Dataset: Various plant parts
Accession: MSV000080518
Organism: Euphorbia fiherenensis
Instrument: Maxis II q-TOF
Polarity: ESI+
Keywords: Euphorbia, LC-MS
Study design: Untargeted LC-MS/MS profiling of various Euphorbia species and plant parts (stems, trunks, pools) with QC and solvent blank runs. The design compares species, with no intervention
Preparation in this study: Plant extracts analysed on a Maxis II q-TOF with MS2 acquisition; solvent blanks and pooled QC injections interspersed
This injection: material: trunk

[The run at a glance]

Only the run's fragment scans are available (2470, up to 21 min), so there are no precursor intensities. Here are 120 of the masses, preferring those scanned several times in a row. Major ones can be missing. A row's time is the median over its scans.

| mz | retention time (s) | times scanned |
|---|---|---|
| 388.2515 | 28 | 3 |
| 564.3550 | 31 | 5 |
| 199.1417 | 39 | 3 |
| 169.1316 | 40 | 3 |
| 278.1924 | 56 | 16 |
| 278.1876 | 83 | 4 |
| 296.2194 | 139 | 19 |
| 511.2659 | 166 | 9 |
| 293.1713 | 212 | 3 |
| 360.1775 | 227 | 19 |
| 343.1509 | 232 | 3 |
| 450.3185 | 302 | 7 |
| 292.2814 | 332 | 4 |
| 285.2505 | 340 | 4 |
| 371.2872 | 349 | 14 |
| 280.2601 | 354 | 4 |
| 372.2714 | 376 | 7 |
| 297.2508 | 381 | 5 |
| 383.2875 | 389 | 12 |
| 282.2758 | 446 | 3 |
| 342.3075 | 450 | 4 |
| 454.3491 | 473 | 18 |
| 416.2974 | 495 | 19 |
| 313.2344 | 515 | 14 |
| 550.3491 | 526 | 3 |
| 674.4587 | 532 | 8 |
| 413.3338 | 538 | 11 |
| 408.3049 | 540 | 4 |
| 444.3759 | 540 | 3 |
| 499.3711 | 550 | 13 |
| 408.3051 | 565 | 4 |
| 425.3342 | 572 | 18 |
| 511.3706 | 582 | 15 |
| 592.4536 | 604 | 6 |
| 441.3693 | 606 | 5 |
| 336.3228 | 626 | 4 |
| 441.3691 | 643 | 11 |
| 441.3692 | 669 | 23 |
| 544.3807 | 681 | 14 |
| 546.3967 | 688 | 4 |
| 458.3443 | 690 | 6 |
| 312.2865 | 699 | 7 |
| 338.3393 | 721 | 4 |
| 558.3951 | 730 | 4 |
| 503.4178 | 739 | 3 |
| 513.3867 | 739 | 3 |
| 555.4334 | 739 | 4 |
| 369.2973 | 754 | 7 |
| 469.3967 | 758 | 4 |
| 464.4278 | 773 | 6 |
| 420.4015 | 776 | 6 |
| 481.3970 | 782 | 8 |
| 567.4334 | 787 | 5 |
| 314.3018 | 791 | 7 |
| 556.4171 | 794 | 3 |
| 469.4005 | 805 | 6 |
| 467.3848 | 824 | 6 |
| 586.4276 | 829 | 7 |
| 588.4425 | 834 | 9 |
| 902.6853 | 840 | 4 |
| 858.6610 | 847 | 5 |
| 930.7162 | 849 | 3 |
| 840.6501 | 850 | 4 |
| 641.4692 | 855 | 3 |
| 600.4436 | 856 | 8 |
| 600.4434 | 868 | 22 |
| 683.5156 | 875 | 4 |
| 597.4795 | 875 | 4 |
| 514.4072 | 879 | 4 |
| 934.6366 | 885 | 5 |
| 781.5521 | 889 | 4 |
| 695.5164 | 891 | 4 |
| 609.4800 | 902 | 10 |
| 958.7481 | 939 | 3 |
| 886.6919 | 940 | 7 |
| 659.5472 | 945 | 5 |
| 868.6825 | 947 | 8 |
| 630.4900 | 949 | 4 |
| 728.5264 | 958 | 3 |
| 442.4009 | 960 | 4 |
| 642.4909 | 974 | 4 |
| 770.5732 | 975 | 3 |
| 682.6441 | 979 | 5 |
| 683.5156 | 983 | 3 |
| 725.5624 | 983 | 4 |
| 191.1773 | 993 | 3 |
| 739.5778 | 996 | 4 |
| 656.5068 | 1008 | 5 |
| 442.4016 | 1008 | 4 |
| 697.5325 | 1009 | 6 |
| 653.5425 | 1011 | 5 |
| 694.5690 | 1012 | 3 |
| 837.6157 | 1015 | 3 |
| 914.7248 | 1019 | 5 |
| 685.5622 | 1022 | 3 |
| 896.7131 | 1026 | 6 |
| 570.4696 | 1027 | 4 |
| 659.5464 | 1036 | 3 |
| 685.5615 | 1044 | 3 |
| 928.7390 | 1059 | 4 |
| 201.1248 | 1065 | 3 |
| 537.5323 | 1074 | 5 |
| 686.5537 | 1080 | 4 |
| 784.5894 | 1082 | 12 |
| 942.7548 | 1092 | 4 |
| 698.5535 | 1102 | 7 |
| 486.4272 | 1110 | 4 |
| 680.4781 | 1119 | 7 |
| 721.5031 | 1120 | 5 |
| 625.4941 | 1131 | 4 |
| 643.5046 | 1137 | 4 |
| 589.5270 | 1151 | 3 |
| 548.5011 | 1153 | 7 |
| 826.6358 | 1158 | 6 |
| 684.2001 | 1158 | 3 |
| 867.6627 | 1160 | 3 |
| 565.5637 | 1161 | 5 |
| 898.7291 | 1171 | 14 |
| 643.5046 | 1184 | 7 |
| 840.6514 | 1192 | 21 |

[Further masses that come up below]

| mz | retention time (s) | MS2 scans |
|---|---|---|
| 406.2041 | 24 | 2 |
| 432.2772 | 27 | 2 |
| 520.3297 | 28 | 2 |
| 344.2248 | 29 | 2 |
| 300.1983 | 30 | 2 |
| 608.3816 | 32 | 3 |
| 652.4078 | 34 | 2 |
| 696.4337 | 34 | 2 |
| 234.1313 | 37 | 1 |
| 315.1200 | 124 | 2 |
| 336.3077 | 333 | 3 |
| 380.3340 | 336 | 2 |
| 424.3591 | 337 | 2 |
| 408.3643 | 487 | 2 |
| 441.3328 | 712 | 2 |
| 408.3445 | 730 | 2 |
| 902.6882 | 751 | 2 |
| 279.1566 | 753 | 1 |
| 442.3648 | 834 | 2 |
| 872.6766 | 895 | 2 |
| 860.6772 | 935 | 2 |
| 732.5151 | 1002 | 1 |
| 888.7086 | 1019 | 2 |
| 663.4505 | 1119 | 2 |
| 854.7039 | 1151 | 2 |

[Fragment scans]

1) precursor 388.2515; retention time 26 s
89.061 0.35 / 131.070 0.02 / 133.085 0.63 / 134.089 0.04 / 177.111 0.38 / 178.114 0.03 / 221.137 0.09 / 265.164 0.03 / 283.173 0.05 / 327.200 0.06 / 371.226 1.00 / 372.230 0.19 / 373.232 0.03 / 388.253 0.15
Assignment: C16H34O9, seen as [M+NH4]+; assigned to Octaethylene glycol, OCCOCCOCCOCCOCCOCCOCCOCCO. Likely class: Organooxygen compounds.
Peak formulas, by exact mass: 388.253 = precursor; 371.226 = C16H35O9+ loss of NH3; 327.200 = C14H31O8+ (*OCCOCCOCCOCCOCCOCCOCCO); 283.173 = C12H27O7+ (*OCCOCCOCCOCCOCCOCCO); 177.111 = C8H17O4+ (*CCOCCOCCOCCO); 133.085 = C6H13O3+ (*CCOCCOCCO); 89.061 = C4H9O2+ (*CCOCCO)
Chance of each structure for C16H34O9 [M+NH4]+: Octaethylene glycol, OCCOCCOCCOCCOCCOCCOCCOCCO, p=0.90; not listed, p=0.10

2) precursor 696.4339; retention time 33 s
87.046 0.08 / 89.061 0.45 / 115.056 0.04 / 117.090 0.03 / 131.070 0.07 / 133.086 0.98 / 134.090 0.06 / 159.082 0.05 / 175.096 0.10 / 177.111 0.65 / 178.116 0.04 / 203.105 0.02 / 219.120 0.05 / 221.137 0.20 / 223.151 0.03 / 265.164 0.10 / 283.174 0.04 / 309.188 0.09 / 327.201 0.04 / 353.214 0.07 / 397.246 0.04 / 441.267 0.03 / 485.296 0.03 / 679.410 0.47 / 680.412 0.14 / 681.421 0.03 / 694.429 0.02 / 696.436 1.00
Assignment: Likely HO-PEG15-OH, OCCOCCOCCOCCOCCOCCOCCOCCOCCOCCOCCOCCOCCOCCOCCO (C30H62O16, [M+NH4]+).
Peak formulas, by exact mass: 696.436 = precursor; 679.410 = C30H63O16+ loss of NH3; 309.188 = C14H29O7+ (*CCOCCOCCOCCOCCOCCOCCO); 283.174 = C12H27O7+ (*OCCOCCOCCOCCOCCOCCO); 265.164 = C12H25O6+ (*CCOCCOCCOCCOCCOCCO); 221.137 = C10H21O5+ (*CCOCCOCCOCCOCCO); 219.120 = C10H19O5+; 177.111 = C8H17O4+ (*CCOCCOCCOCCO); 175.096 = C8H15O4+; 133.086 = C6H13O3+ (*CCOCCOCCO); 131.070 = C6H11O3+; 89.061 = C4H9O2+ (*CCOCCO)
Chance of each structure for C30H62O16 [M+NH4]+: HO-PEG15-OH, OCCOCCOCCOCCOCCOCCOCCOCCOCCOCCOCCOCCOCCOCCOCCO, p=0.75; not listed, p=0.25

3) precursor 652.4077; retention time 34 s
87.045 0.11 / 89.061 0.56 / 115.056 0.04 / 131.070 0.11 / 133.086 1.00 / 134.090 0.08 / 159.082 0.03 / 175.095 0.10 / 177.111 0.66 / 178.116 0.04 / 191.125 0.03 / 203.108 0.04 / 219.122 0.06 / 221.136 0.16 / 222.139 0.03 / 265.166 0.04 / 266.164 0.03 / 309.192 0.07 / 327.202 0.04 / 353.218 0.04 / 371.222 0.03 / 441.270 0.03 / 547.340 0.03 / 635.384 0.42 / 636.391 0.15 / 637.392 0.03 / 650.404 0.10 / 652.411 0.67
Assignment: C28H58O15, [M+NH4]+: HO-PEG14-OH or an isomer (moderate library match). OCCOCCOCCOCCOCCOCCOCCOCCOCCOCCOCCOCCOCCOCCO.
Peak formulas, by exact mass: 353.218 = C16H33O8+; 221.136 = C10H21O5+; 177.111 = C8H17O4+; 175.095 = C8H15O4+; 133.086 = C6H13O3+; 131.070 = C6H11O3+; 89.061 = C4H9O2+; 87.045 = C4H7O2+

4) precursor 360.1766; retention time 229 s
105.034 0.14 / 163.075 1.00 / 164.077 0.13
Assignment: Tentatively Di(propylene glycol) dibenzoate, CC(COCC(C)OC(=O)c1ccccc1)OC(=O)c1ccccc1 (C20H22O5, [M+NH4]+).
Peak formulas, by exact mass: 163.075 = C10H11O2+; 105.034 = C7H5O+
Chance of each structure for C20H22O5 [M+NH4]+: Di(propylene glycol) dibenzoate, CC(COCC(C)OC(=O)c1ccccc1)OC(=O)c1ccccc1, p=0.63; 2-(2-benzoyloxypropoxy)propyl benzoate, CC(COC(=O)c1ccccc1)OCC(C)OC(=O)c1ccccc1, p=0.14; 2-(1-benzoyloxypropan-2-yloxy)propyl benzoate, CC(COC(=O)c1ccccc1)OC(C)COC(=O)c1ccccc1, p=0.06; 3-(3-benzoyloxypropoxy)propyl benzoate, O=C(OCCCOCCCOC(=O)c1ccccc1)c1ccccc1, p=0.04; not listed, p=0.13

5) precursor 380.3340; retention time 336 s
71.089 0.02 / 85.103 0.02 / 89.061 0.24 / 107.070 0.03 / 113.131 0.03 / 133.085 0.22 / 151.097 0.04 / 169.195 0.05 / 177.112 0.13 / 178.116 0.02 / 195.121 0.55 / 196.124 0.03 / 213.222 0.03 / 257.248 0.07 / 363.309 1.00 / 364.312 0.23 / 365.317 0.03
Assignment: [M+NH4]+ of C20H42O5; a weak lead is 3,6,9,12-Tetraoxatetracosan-1-ol, CCCCCCCCCCCCOCCOCCOCCOCCO or something close to it. Likely class: Organooxygen compounds.
Peak formulas, by exact mass: 363.309 = C20H43O5+ loss of NH3; 195.121 = C8H19O5+; 169.195 = C12H25+; 151.097 = C6H15O4+

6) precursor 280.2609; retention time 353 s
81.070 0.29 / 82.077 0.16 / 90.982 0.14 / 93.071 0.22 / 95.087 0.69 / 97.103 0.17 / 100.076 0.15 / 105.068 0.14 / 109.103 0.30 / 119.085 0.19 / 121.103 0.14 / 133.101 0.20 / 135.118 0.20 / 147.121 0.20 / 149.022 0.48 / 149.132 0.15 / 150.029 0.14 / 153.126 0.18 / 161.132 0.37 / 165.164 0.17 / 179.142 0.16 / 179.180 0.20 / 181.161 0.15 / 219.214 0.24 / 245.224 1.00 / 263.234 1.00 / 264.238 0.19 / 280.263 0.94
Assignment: A weak lead: FA 18:2 amide, C18H33NO, [M+H]+.
Peak formulas, by exact mass: 280.263 = precursor; 263.234 = C18H31O+ loss of NH3; 245.224 = C18H29+ loss of H2O + NH3; 179.180 = C13H23+; 179.142 = C12H19O+; 165.164 = C12H21+; 153.126 = C10H17O+; 149.132 = C11H17+; 135.118 = C10H15+; 133.101 = C10H13+; 119.085 = C9H11+; 109.103 = C8H13+; 105.068 = C8H9+; 100.076 = C5H10NO+; 95.087 = C7H11+; 93.071 = C7H9+; 81.070 = C6H9+

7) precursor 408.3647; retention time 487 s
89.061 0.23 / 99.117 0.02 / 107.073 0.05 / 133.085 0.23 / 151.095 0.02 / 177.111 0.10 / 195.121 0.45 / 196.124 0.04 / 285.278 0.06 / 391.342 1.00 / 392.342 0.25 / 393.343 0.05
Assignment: [M+NH4]+ of C22H46O5; a weak lead is 2-[2-[2-(2-tetradecoxyethoxy)ethoxy]ethoxy]ethanol, CCCCCCCCCCCCCCOCCOCCOCCOCCO or something close to it.
Peak formulas, by exact mass: 391.342 = C22H47O5+ loss of NH3; 195.121 = C8H19O5+

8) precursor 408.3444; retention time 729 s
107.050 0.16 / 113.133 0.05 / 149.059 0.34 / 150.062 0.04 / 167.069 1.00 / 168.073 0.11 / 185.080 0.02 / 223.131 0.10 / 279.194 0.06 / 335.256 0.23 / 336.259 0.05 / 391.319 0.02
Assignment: Likely Octyl-3,5-di-tert-butyl-4-hydroxyhydrocinnamate, CCCCCCCCOC(=O)CCc1cc(C(C)(C)C)c(O)c(C(C)(C)C)c1 or a close isomer (C25H42O3, [M+NH4]+).
Peak formulas, by exact mass: 335.256 = C21H35O3+ loss of C4H11N; 279.194 = C17H27O3+; 223.131 = C13H19O3+; 167.069 = C9H11O3+; 149.059 = C9H9O2+; 113.133 = C8H17+; 107.050 = C7H7O+
Chance of each structure for C25H42O3 [M+NH4]+: Octyl-3,5-di-tert-butyl-4-hydroxyhydrocinnamate, CCCCCCCCOC(=O)CCc1cc(C(C)(C)C)c(O)c(C(C)(C)C)c1, p=0.31; 2-ethylhexyl 3-(3,5-ditert-butyl-4-hydroxyphenyl)propanoate, CCCCC(CC)COC(=O)CCc1cc(C(C)(C)C)c(O)c(C(C)(C)C)c1, p=0.09; CC(C)CCCCCOC(=O)CCc1cc(C(C)(C)C)c(O)c(C(C)(C)C)c1, p=0.03; not listed, p=0.57

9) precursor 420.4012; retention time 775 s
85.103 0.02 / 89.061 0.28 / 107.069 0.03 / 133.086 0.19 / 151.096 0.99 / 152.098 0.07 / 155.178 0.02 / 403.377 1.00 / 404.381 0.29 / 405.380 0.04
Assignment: [M+NH4]+ of C24H50O4; a weak lead is 2-[2-(2-octadecoxyethoxy)ethoxy]ethanol, CCCCCCCCCCCCCCCCCCOCCOCCOCCO or something close to it.
Peak formulas, by exact mass: 403.377 = C24H51O4+ loss of NH3; 151.096 = C6H15O4+

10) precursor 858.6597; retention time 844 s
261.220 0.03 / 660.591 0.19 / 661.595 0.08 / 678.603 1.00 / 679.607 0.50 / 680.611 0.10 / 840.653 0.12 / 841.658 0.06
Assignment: Probably HexCer 42:2;O5, C48H91NO11, as [M+H]+.
Peak formulas, by exact mass: 840.653 = C48H90NO10+ loss of H2O; 678.603 = C42H80NO5+; 660.591 = C42H78NO4+

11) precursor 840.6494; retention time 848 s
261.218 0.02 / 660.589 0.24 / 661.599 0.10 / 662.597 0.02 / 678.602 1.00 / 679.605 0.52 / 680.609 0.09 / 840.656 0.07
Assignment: Comes out with scan 10, and the two masses fit one molecule, C48H91NO11, as [M+H]+ there and [M+H-H2O]+ here. From this scan alone: Probably HexCer 42:3;O4, C48H89NO10, as [M+H]+.
Peak formulas, by exact mass: 840.656 = precursor; 679.605 = C46H79O3+; 678.602 = C42H80NO5+; 661.599 = C39H81O7+; 660.589 = C42H78NO4+

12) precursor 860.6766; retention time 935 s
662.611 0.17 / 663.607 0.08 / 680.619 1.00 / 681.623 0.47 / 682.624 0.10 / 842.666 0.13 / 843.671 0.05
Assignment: A weak lead: HexCer 42:1;O5, C48H93NO11, [M+H]+.
Peak formulas, by exact mass: 842.666 = C48H92NO10+ loss of H2O; 680.619 = C42H82NO5+; 663.607 = C46H79O2+; 662.611 = C42H80NO4+

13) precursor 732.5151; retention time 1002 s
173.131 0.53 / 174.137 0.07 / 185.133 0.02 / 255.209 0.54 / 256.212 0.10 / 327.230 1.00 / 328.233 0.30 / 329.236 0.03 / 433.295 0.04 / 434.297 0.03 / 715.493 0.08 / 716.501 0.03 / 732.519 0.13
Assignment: Tentatively CC(C)c1ccc2c(c1)CCC1C(C)(C(=O)OCCOCCOCCOC(=O)C3(C)CCCC4(C)c5ccc(C(C)C)cc5CCC34)CCCC21C (C46H66O6, [M+NH4]+). This scan alone may not settle the call.
Peak formulas, by exact mass: 732.519 = precursor; 715.493 = C46H67O6+ loss of NH3; 433.295 = C26H41O5+; 327.230 = C22H31O2+; 255.209 = C19H27+; 173.131 = C13H17+
Chance of each structure for C46H66O6 [M+NH4]+: CC(C)c1ccc2c(c1)CCC1C(C)(C(=O)OCCOCCOCCOC(=O)C3(C)CCCC4(C)c5ccc(C(C)C)cc5CCC34)CCCC21C, p=0.51; not listed, p=0.49

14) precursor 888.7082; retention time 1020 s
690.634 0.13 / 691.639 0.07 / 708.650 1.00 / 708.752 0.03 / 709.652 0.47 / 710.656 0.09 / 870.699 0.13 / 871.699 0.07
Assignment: Probably HexCer 44:1;O5, C50H97NO11, as [M+H]+.
Peak formulas, by exact mass: 870.699 = C50H96NO10+ loss of H2O; 708.650 = C44H86NO5+; 691.639 = C48H83O2+; 690.634 = C44H84NO4+

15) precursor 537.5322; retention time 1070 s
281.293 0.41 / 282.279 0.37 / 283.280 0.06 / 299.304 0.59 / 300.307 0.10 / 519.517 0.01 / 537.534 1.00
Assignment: [M+H]+ of C34H68N2O2; a weak lead is N-[2-(hexadecanoylamino)ethyl]hexadecanamide, CCCCCCCCCCCCCCCC(=O)NCCNC(=O)CCCCCCCCCCCCCCC or something close to it. Likely class: Fatty Acyls.
Peak formulas, by exact mass: 537.534 = precursor; 299.304 = C18H39N2O+; 282.279 = C18H36NO+; 281.293 = C18H37N2+

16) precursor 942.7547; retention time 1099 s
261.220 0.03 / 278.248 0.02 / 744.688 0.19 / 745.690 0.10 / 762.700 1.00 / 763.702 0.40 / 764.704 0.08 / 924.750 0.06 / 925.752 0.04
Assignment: A weak lead: HexCer 48:2;O5, C54H103NO11, [M+H]+.
Peak formulas, by exact mass: 924.750 = C54H102NO10+ loss of H2O; 762.700 = C48H92NO5+; 744.688 = C48H90NO4+

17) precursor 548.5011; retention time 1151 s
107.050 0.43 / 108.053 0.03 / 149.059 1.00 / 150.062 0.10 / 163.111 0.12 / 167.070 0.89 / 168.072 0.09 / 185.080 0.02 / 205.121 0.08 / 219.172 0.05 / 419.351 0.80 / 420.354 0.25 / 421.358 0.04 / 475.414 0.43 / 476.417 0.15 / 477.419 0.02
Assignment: Likely Irganox 1076, CCCCCCCCCCCCCCCCCCOC(=O)CCc1cc(C(C)(C)C)c(O)c(C(C)(C)C)c1 or a close isomer (C35H62O3, [M+NH4]+). Likely class: Fatty Acyls.
Peak formulas, by exact mass: 475.414 = C31H55O3+ loss of C4H11N; 419.351 = C27H47O3+; 219.172 = C15H23O+; 205.121 = C13H17O2+; 167.070 = C9H11O3+; 163.111 = C11H15O+; 149.059 = C9H9O2+; 107.050 = C7H7O+

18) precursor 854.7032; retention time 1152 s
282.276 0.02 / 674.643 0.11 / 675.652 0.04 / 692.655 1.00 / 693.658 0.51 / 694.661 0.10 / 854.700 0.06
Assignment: Lipid HexCer 44:1;O4 (C50H97NO10, [M+H-H2O]+); chains and positions are not fixed.
Peak formulas, by exact mass: 854.700 = precursor; 693.658 = C48H85O2+; 692.655 = C44H86NO4+; 674.643 = C44H84NO3+

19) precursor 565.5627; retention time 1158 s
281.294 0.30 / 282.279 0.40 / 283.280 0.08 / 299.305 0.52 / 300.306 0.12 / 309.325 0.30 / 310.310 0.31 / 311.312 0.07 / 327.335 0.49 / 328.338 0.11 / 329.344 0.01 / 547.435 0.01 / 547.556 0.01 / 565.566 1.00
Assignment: Likely N-[2-(hexadecanoylamino)ethyl]octadecanamide, CCCCCCCCCCCCCCCCCC(=O)NCCNC(=O)CCCCCCCCCCCCCCC or a close isomer (C36H72N2O2, [M+H]+).
Peak formulas, by exact mass: 565.566 = precursor; 327.335 = C20H43N2O+; 310.310 = C20H40NO+; 309.325 = C20H41N2+; 299.305 = C18H39N2O+; 282.279 = C18H36NO+; 281.294 = C18H37N2+

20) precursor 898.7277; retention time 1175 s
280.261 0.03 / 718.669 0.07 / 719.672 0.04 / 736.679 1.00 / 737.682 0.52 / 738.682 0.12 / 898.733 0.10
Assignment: A weak lead: HexCer 46:2;O4, C52H99NO10, [M+H]+.
Peak formulas, by exact mass: 898.733 = precursor; 738.682 = C49H88NO3+; 737.682 = C50H89O3+; 736.679 = C46H90NO5+; 718.669 = C46H88NO4+

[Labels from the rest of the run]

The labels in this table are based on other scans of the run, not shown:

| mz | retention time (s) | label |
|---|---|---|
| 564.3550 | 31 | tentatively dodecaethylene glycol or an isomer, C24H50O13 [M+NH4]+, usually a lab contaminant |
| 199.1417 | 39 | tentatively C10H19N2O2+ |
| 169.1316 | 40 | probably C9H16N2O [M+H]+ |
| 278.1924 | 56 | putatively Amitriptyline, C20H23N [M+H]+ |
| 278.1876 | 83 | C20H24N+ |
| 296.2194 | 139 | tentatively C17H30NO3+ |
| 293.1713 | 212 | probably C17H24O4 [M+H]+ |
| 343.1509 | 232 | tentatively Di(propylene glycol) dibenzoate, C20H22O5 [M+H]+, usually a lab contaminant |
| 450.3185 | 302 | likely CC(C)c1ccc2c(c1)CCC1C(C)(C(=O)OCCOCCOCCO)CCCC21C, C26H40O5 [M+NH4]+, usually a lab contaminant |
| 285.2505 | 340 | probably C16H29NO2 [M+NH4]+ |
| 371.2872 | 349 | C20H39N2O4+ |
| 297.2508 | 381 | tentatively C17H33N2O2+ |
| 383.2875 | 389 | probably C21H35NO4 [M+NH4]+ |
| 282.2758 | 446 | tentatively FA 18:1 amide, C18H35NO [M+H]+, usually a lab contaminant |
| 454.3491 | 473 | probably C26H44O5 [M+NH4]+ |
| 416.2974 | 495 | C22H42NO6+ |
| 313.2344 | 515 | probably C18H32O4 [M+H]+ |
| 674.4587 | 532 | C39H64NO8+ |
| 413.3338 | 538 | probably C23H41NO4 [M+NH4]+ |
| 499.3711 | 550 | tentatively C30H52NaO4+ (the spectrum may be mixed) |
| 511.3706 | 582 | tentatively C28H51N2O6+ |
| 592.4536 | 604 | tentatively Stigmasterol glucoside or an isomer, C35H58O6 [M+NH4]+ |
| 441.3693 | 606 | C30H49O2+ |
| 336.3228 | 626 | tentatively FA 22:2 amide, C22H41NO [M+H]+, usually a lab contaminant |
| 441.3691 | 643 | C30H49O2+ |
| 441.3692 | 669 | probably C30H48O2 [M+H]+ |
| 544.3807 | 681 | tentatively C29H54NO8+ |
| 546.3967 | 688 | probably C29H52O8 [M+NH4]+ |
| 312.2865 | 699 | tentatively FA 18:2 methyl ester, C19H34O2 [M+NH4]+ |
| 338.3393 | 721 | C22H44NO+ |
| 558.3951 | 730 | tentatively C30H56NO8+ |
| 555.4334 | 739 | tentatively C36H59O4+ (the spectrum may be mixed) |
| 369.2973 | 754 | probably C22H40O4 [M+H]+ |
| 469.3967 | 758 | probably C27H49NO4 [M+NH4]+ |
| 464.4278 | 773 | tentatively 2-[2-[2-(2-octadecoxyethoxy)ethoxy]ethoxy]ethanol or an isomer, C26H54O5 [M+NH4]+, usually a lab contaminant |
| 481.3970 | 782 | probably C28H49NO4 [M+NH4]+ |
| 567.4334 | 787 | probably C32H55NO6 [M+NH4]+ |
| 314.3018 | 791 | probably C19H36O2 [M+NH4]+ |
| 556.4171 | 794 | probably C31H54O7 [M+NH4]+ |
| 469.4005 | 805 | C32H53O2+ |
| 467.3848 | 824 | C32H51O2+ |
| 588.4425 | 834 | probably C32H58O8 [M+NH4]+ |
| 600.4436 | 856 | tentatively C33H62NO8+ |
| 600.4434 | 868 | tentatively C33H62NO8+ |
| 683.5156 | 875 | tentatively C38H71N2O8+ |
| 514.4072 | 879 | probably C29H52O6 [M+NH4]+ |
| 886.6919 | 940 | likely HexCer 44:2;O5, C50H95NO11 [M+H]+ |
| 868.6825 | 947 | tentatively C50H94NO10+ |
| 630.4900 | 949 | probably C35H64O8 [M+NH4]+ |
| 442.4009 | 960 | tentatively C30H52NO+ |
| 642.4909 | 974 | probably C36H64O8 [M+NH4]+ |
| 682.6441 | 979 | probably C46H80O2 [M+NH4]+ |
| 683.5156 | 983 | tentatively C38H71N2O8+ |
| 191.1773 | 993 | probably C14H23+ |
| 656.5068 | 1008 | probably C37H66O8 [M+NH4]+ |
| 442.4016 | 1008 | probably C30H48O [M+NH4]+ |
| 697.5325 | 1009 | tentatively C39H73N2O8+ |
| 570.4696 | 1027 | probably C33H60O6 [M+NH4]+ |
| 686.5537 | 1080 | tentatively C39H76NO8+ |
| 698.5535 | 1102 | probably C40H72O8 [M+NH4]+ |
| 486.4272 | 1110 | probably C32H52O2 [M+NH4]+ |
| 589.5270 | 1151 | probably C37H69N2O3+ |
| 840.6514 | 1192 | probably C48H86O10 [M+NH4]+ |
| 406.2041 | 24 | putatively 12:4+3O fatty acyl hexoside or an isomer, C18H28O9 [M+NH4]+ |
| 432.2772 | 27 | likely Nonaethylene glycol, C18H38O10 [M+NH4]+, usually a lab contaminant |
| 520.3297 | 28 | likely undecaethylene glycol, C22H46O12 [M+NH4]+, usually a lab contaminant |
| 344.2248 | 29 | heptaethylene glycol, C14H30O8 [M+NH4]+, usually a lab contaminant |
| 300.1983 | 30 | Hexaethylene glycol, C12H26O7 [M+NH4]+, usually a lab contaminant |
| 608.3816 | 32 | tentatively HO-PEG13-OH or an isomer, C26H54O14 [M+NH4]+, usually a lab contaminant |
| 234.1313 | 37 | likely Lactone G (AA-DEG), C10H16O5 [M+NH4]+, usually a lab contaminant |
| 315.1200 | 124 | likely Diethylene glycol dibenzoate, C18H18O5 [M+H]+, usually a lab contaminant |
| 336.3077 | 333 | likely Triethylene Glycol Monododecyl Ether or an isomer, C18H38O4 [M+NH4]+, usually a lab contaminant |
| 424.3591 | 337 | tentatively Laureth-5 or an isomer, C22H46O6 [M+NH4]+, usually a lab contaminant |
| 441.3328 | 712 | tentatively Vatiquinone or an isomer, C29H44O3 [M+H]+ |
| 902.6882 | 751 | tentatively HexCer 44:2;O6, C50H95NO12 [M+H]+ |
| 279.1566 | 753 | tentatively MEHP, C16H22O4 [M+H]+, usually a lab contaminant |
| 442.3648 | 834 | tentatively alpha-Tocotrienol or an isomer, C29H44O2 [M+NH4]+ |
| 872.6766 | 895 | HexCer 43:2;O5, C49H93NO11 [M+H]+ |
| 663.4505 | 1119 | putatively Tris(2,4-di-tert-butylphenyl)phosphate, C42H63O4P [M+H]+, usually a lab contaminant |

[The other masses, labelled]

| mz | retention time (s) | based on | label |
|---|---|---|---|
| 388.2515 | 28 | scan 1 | Octaethylene glycol, C16H34O9 [M+NH4]+, usually a lab contaminant |
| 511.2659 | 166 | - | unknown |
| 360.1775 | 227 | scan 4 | tentatively Di(propylene glycol) dibenzoate, C20H22O5 [M+NH4]+, usually a lab contaminant |
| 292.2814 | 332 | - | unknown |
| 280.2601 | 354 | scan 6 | tentatively FA 18:2 amide, C18H33NO [M+H]+ |
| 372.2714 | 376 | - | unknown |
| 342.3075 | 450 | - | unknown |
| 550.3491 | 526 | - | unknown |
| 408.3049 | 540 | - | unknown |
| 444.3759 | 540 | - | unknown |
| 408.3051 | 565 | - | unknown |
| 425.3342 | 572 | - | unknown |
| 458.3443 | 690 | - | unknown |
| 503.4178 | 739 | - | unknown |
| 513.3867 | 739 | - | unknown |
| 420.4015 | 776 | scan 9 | tentatively 2-[2-(2-octadecoxyethoxy)ethoxy]ethanol or an isomer, C24H50O4 [M+NH4]+, usually a lab contaminant |
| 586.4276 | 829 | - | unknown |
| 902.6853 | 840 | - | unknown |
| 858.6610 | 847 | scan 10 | likely HexCer 42:2;O5, C48H91NO11 [M+H]+ |
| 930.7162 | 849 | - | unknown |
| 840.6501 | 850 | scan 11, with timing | likely HexCer 42:3;O4, C48H89NO10 [M+H]+, though it may just be [M+H-H2O]+ of the molecule that gives 858.6610 (likely HexCer 42:2;O5) |
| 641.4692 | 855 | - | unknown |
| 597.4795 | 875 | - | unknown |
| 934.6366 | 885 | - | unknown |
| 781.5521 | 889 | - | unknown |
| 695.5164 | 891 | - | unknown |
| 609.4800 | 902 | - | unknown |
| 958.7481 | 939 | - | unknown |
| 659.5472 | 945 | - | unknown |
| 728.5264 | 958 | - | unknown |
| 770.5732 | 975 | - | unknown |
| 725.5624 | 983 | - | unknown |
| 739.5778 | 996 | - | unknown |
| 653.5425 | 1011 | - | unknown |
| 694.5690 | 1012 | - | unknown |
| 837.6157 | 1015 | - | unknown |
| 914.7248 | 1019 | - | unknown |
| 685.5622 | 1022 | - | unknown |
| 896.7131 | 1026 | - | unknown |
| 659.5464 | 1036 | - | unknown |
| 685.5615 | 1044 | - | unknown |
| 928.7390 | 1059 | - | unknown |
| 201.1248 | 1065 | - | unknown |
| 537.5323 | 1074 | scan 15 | tentatively N-[2-(hexadecanoylamino)ethyl]hexadecanamide or an isomer, C34H68N2O2 [M+H]+, usually a lab contaminant |
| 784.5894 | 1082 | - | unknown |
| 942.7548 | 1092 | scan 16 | tentatively HexCer 48:2;O5, C54H103NO11 [M+H]+ |
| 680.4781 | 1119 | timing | probably [M+NH4]+ of the molecule that gives 663.4505 (putatively Tris(2,4-di-tert-butylphenyl)phosphate), usually a lab contaminant |
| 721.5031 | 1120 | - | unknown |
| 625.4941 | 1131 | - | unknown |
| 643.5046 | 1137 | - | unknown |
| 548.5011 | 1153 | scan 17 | likely Irganox 1076 or an isomer, C35H62O3 [M+NH4]+, usually a lab contaminant |
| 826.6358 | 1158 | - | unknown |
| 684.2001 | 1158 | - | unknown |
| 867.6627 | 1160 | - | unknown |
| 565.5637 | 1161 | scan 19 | likely N-[2-(hexadecanoylamino)ethyl]octadecanamide or an isomer, C36H72N2O2 [M+H]+, usually a lab contaminant |
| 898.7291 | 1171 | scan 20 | tentatively HexCer 46:2;O4, C52H99NO10 [M+H]+ |
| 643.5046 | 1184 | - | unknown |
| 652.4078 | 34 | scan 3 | tentatively HO-PEG14-OH or an isomer, C28H58O15 [M+NH4]+, usually a lab contaminant |
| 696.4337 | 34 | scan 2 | likely HO-PEG15-OH, C30H62O16 [M+NH4]+, usually a lab contaminant |
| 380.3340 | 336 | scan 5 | tentatively 3,6,9,12-Tetraoxatetracosan-1-ol or an isomer, C20H42O5 [M+NH4]+, usually a lab contaminant |
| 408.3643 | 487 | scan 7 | tentatively 2-[2-[2-(2-tetradecoxyethoxy)ethoxy]ethoxy]ethanol or an isomer, C22H46O5 [M+NH4]+, usually a lab contaminant |
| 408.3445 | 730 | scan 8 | likely Octyl-3,5-di-tert-butyl-4-hydroxyhydrocinnamate or an isomer, C25H42O3 [M+NH4]+, usually a lab contaminant |
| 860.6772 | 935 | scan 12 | tentatively HexCer 42:1;O5, C48H93NO11 [M+H]+ |
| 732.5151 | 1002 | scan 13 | tentatively CC(C)c1ccc2c(c1)CCC1C(C)(C(=O)OCCOCCOCCOC(=O)C3(C)CCCC4(C)c5ccc(C(C)C)cc5CCC34)CCCC21C, C46H66O6 [M+NH4]+, usually a lab contaminant |
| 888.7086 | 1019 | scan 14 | likely HexCer 44:1;O5, C50H97NO11 [M+H]+ |
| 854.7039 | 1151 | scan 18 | HexCer 44:1;O4, C50H97NO10 [M+H-H2O]+ |

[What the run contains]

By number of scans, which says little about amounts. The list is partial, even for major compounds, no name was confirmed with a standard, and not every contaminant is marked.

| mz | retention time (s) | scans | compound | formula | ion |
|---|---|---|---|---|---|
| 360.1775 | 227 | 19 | tentatively Di(propylene glycol) dibenzoate, usually a lab contaminant | C20H22O5 | [M+NH4]+ |
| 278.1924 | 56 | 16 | putatively Amitriptyline | C20H23N | [M+H]+ |
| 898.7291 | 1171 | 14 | tentatively HexCer 46:2;O4 | C52H99NO10 | [M+H]+ |
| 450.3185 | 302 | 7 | likely CC(C)c1ccc2c(c1)CCC1C(C)(C(=O)OCCOCCOCCO)CCCC21C, usually a lab contaminant | C26H40O5 | [M+NH4]+ |
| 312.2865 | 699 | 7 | tentatively FA 18:2 methyl ester | C19H34O2 | [M+NH4]+ |
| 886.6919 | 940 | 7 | likely HexCer 44:2;O5 | C50H95NO11 | [M+H]+ |
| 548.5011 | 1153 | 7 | likely Irganox 1076 or an isomer, usually a lab contaminant | C35H62O3 | [M+NH4]+ |
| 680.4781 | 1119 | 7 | putatively Tris(2,4-di-tert-butylphenyl)phosphate, usually a lab contaminant | C42H63O4P | probably [M+NH4]+ |
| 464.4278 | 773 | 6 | tentatively 2-[2-[2-(2-octadecoxyethoxy)ethoxy]ethoxy]ethanol or an isomer, usually a lab contaminant | C26H54O5 | [M+NH4]+ |
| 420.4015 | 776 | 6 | tentatively 2-[2-(2-octadecoxyethoxy)ethoxy]ethanol or an isomer, usually a lab contaminant | C24H50O4 | [M+NH4]+ |
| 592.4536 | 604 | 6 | tentatively Stigmasterol glucoside or an isomer | C35H58O6 | [M+NH4]+ |
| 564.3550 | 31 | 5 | tentatively dodecaethylene glycol or an isomer, usually a lab contaminant | C24H50O13 | [M+NH4]+ |
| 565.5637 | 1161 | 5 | likely N-[2-(hexadecanoylamino)ethyl]octadecanamide or an isomer, usually a lab contaminant | C36H72N2O2 | [M+H]+ |
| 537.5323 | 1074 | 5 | tentatively N-[2-(hexadecanoylamino)ethyl]hexadecanamide or an isomer, usually a lab contaminant | C34H68N2O2 | [M+H]+ |
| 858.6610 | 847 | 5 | likely HexCer 42:2;O5 | C48H91NO11 | [M+H]+ |
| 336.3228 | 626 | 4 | tentatively FA 22:2 amide, usually a lab contaminant | C22H41NO | [M+H]+ |
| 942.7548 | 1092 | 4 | tentatively HexCer 48:2;O5 | C54H103NO11 | [M+H]+ |
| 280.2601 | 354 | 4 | tentatively FA 18:2 amide | C18H33NO | [M+H]+ |
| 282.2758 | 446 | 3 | tentatively FA 18:1 amide, usually a lab contaminant | C18H35NO | [M+H]+ |
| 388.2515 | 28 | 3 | Octaethylene glycol, usually a lab contaminant | C16H34O9 | [M+NH4]+ |
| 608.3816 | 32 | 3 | tentatively HO-PEG13-OH or an isomer, usually a lab contaminant | C26H54O14 | [M+NH4]+ |
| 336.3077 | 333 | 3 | likely Triethylene Glycol Monododecyl Ether or an isomer, usually a lab contaminant | C18H38O4 | [M+NH4]+ |
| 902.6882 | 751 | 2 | tentatively HexCer 44:2;O6 | C50H95NO12 | [M+H]+ |
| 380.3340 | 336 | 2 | tentatively 3,6,9,12-Tetraoxatetracosan-1-ol or an isomer, usually a lab contaminant | C20H42O5 | [M+NH4]+ |
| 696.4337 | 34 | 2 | likely HO-PEG15-OH, usually a lab contaminant | C30H62O16 | [M+NH4]+ |
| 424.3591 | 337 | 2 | tentatively Laureth-5 or an isomer, usually a lab contaminant | C22H46O6 | [M+NH4]+ |
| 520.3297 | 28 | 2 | likely undecaethylene glycol, usually a lab contaminant | C22H46O12 | [M+NH4]+ |
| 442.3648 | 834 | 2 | tentatively alpha-Tocotrienol or an isomer | C29H44O2 | [M+NH4]+ |
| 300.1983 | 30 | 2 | Hexaethylene glycol, usually a lab contaminant | C12H26O7 | [M+NH4]+ |
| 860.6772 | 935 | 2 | tentatively HexCer 42:1;O5 | C48H93NO11 | [M+H]+ |
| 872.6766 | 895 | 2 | HexCer 43:2;O5 | C49H93NO11 | [M+H]+ |
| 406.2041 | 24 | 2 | putatively 12:4+3O fatty acyl hexoside or an isomer | C18H28O9 | [M+NH4]+ |
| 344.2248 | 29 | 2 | heptaethylene glycol, usually a lab contaminant | C14H30O8 | [M+NH4]+ |
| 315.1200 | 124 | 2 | likely Diethylene glycol dibenzoate, usually a lab contaminant | C18H18O5 | [M+H]+ |
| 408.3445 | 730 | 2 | likely Octyl-3,5-di-tert-butyl-4-hydroxyhydrocinnamate or an isomer, usually a lab contaminant | C25H42O3 | [M+NH4]+ |
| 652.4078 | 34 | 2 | tentatively HO-PEG14-OH or an isomer, usually a lab contaminant | C28H58O15 | [M+NH4]+ |
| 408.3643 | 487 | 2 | tentatively 2-[2-[2-(2-tetradecoxyethoxy)ethoxy]ethoxy]ethanol or an isomer, usually a lab contaminant | C22H46O5 | [M+NH4]+ |
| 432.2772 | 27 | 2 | likely Nonaethylene glycol, usually a lab contaminant | C18H38O10 | [M+NH4]+ |
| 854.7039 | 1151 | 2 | HexCer 44:1;O4 | C50H97NO10 | [M+H-H2O]+ |
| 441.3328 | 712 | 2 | tentatively Vatiquinone or an isomer | C29H44O3 | [M+H]+ |
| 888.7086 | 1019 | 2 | likely HexCer 44:1;O5 | C50H97NO11 | [M+H]+ |
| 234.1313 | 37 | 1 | likely Lactone G (AA-DEG), usually a lab contaminant | C10H16O5 | [M+NH4]+ |
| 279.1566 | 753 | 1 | tentatively MEHP, usually a lab contaminant | C16H22O4 | [M+H]+ |
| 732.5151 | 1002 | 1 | tentatively CC(C)c1ccc2c(c1)CCC1C(C)(C(=O)OCCOCCOCCOC(=O)C3(C)CCCC4(C)c5ccc(C(C)C)cc5CCC34)CCCC21C, usually a lab contaminant | C46H66O6 | [M+NH4]+ |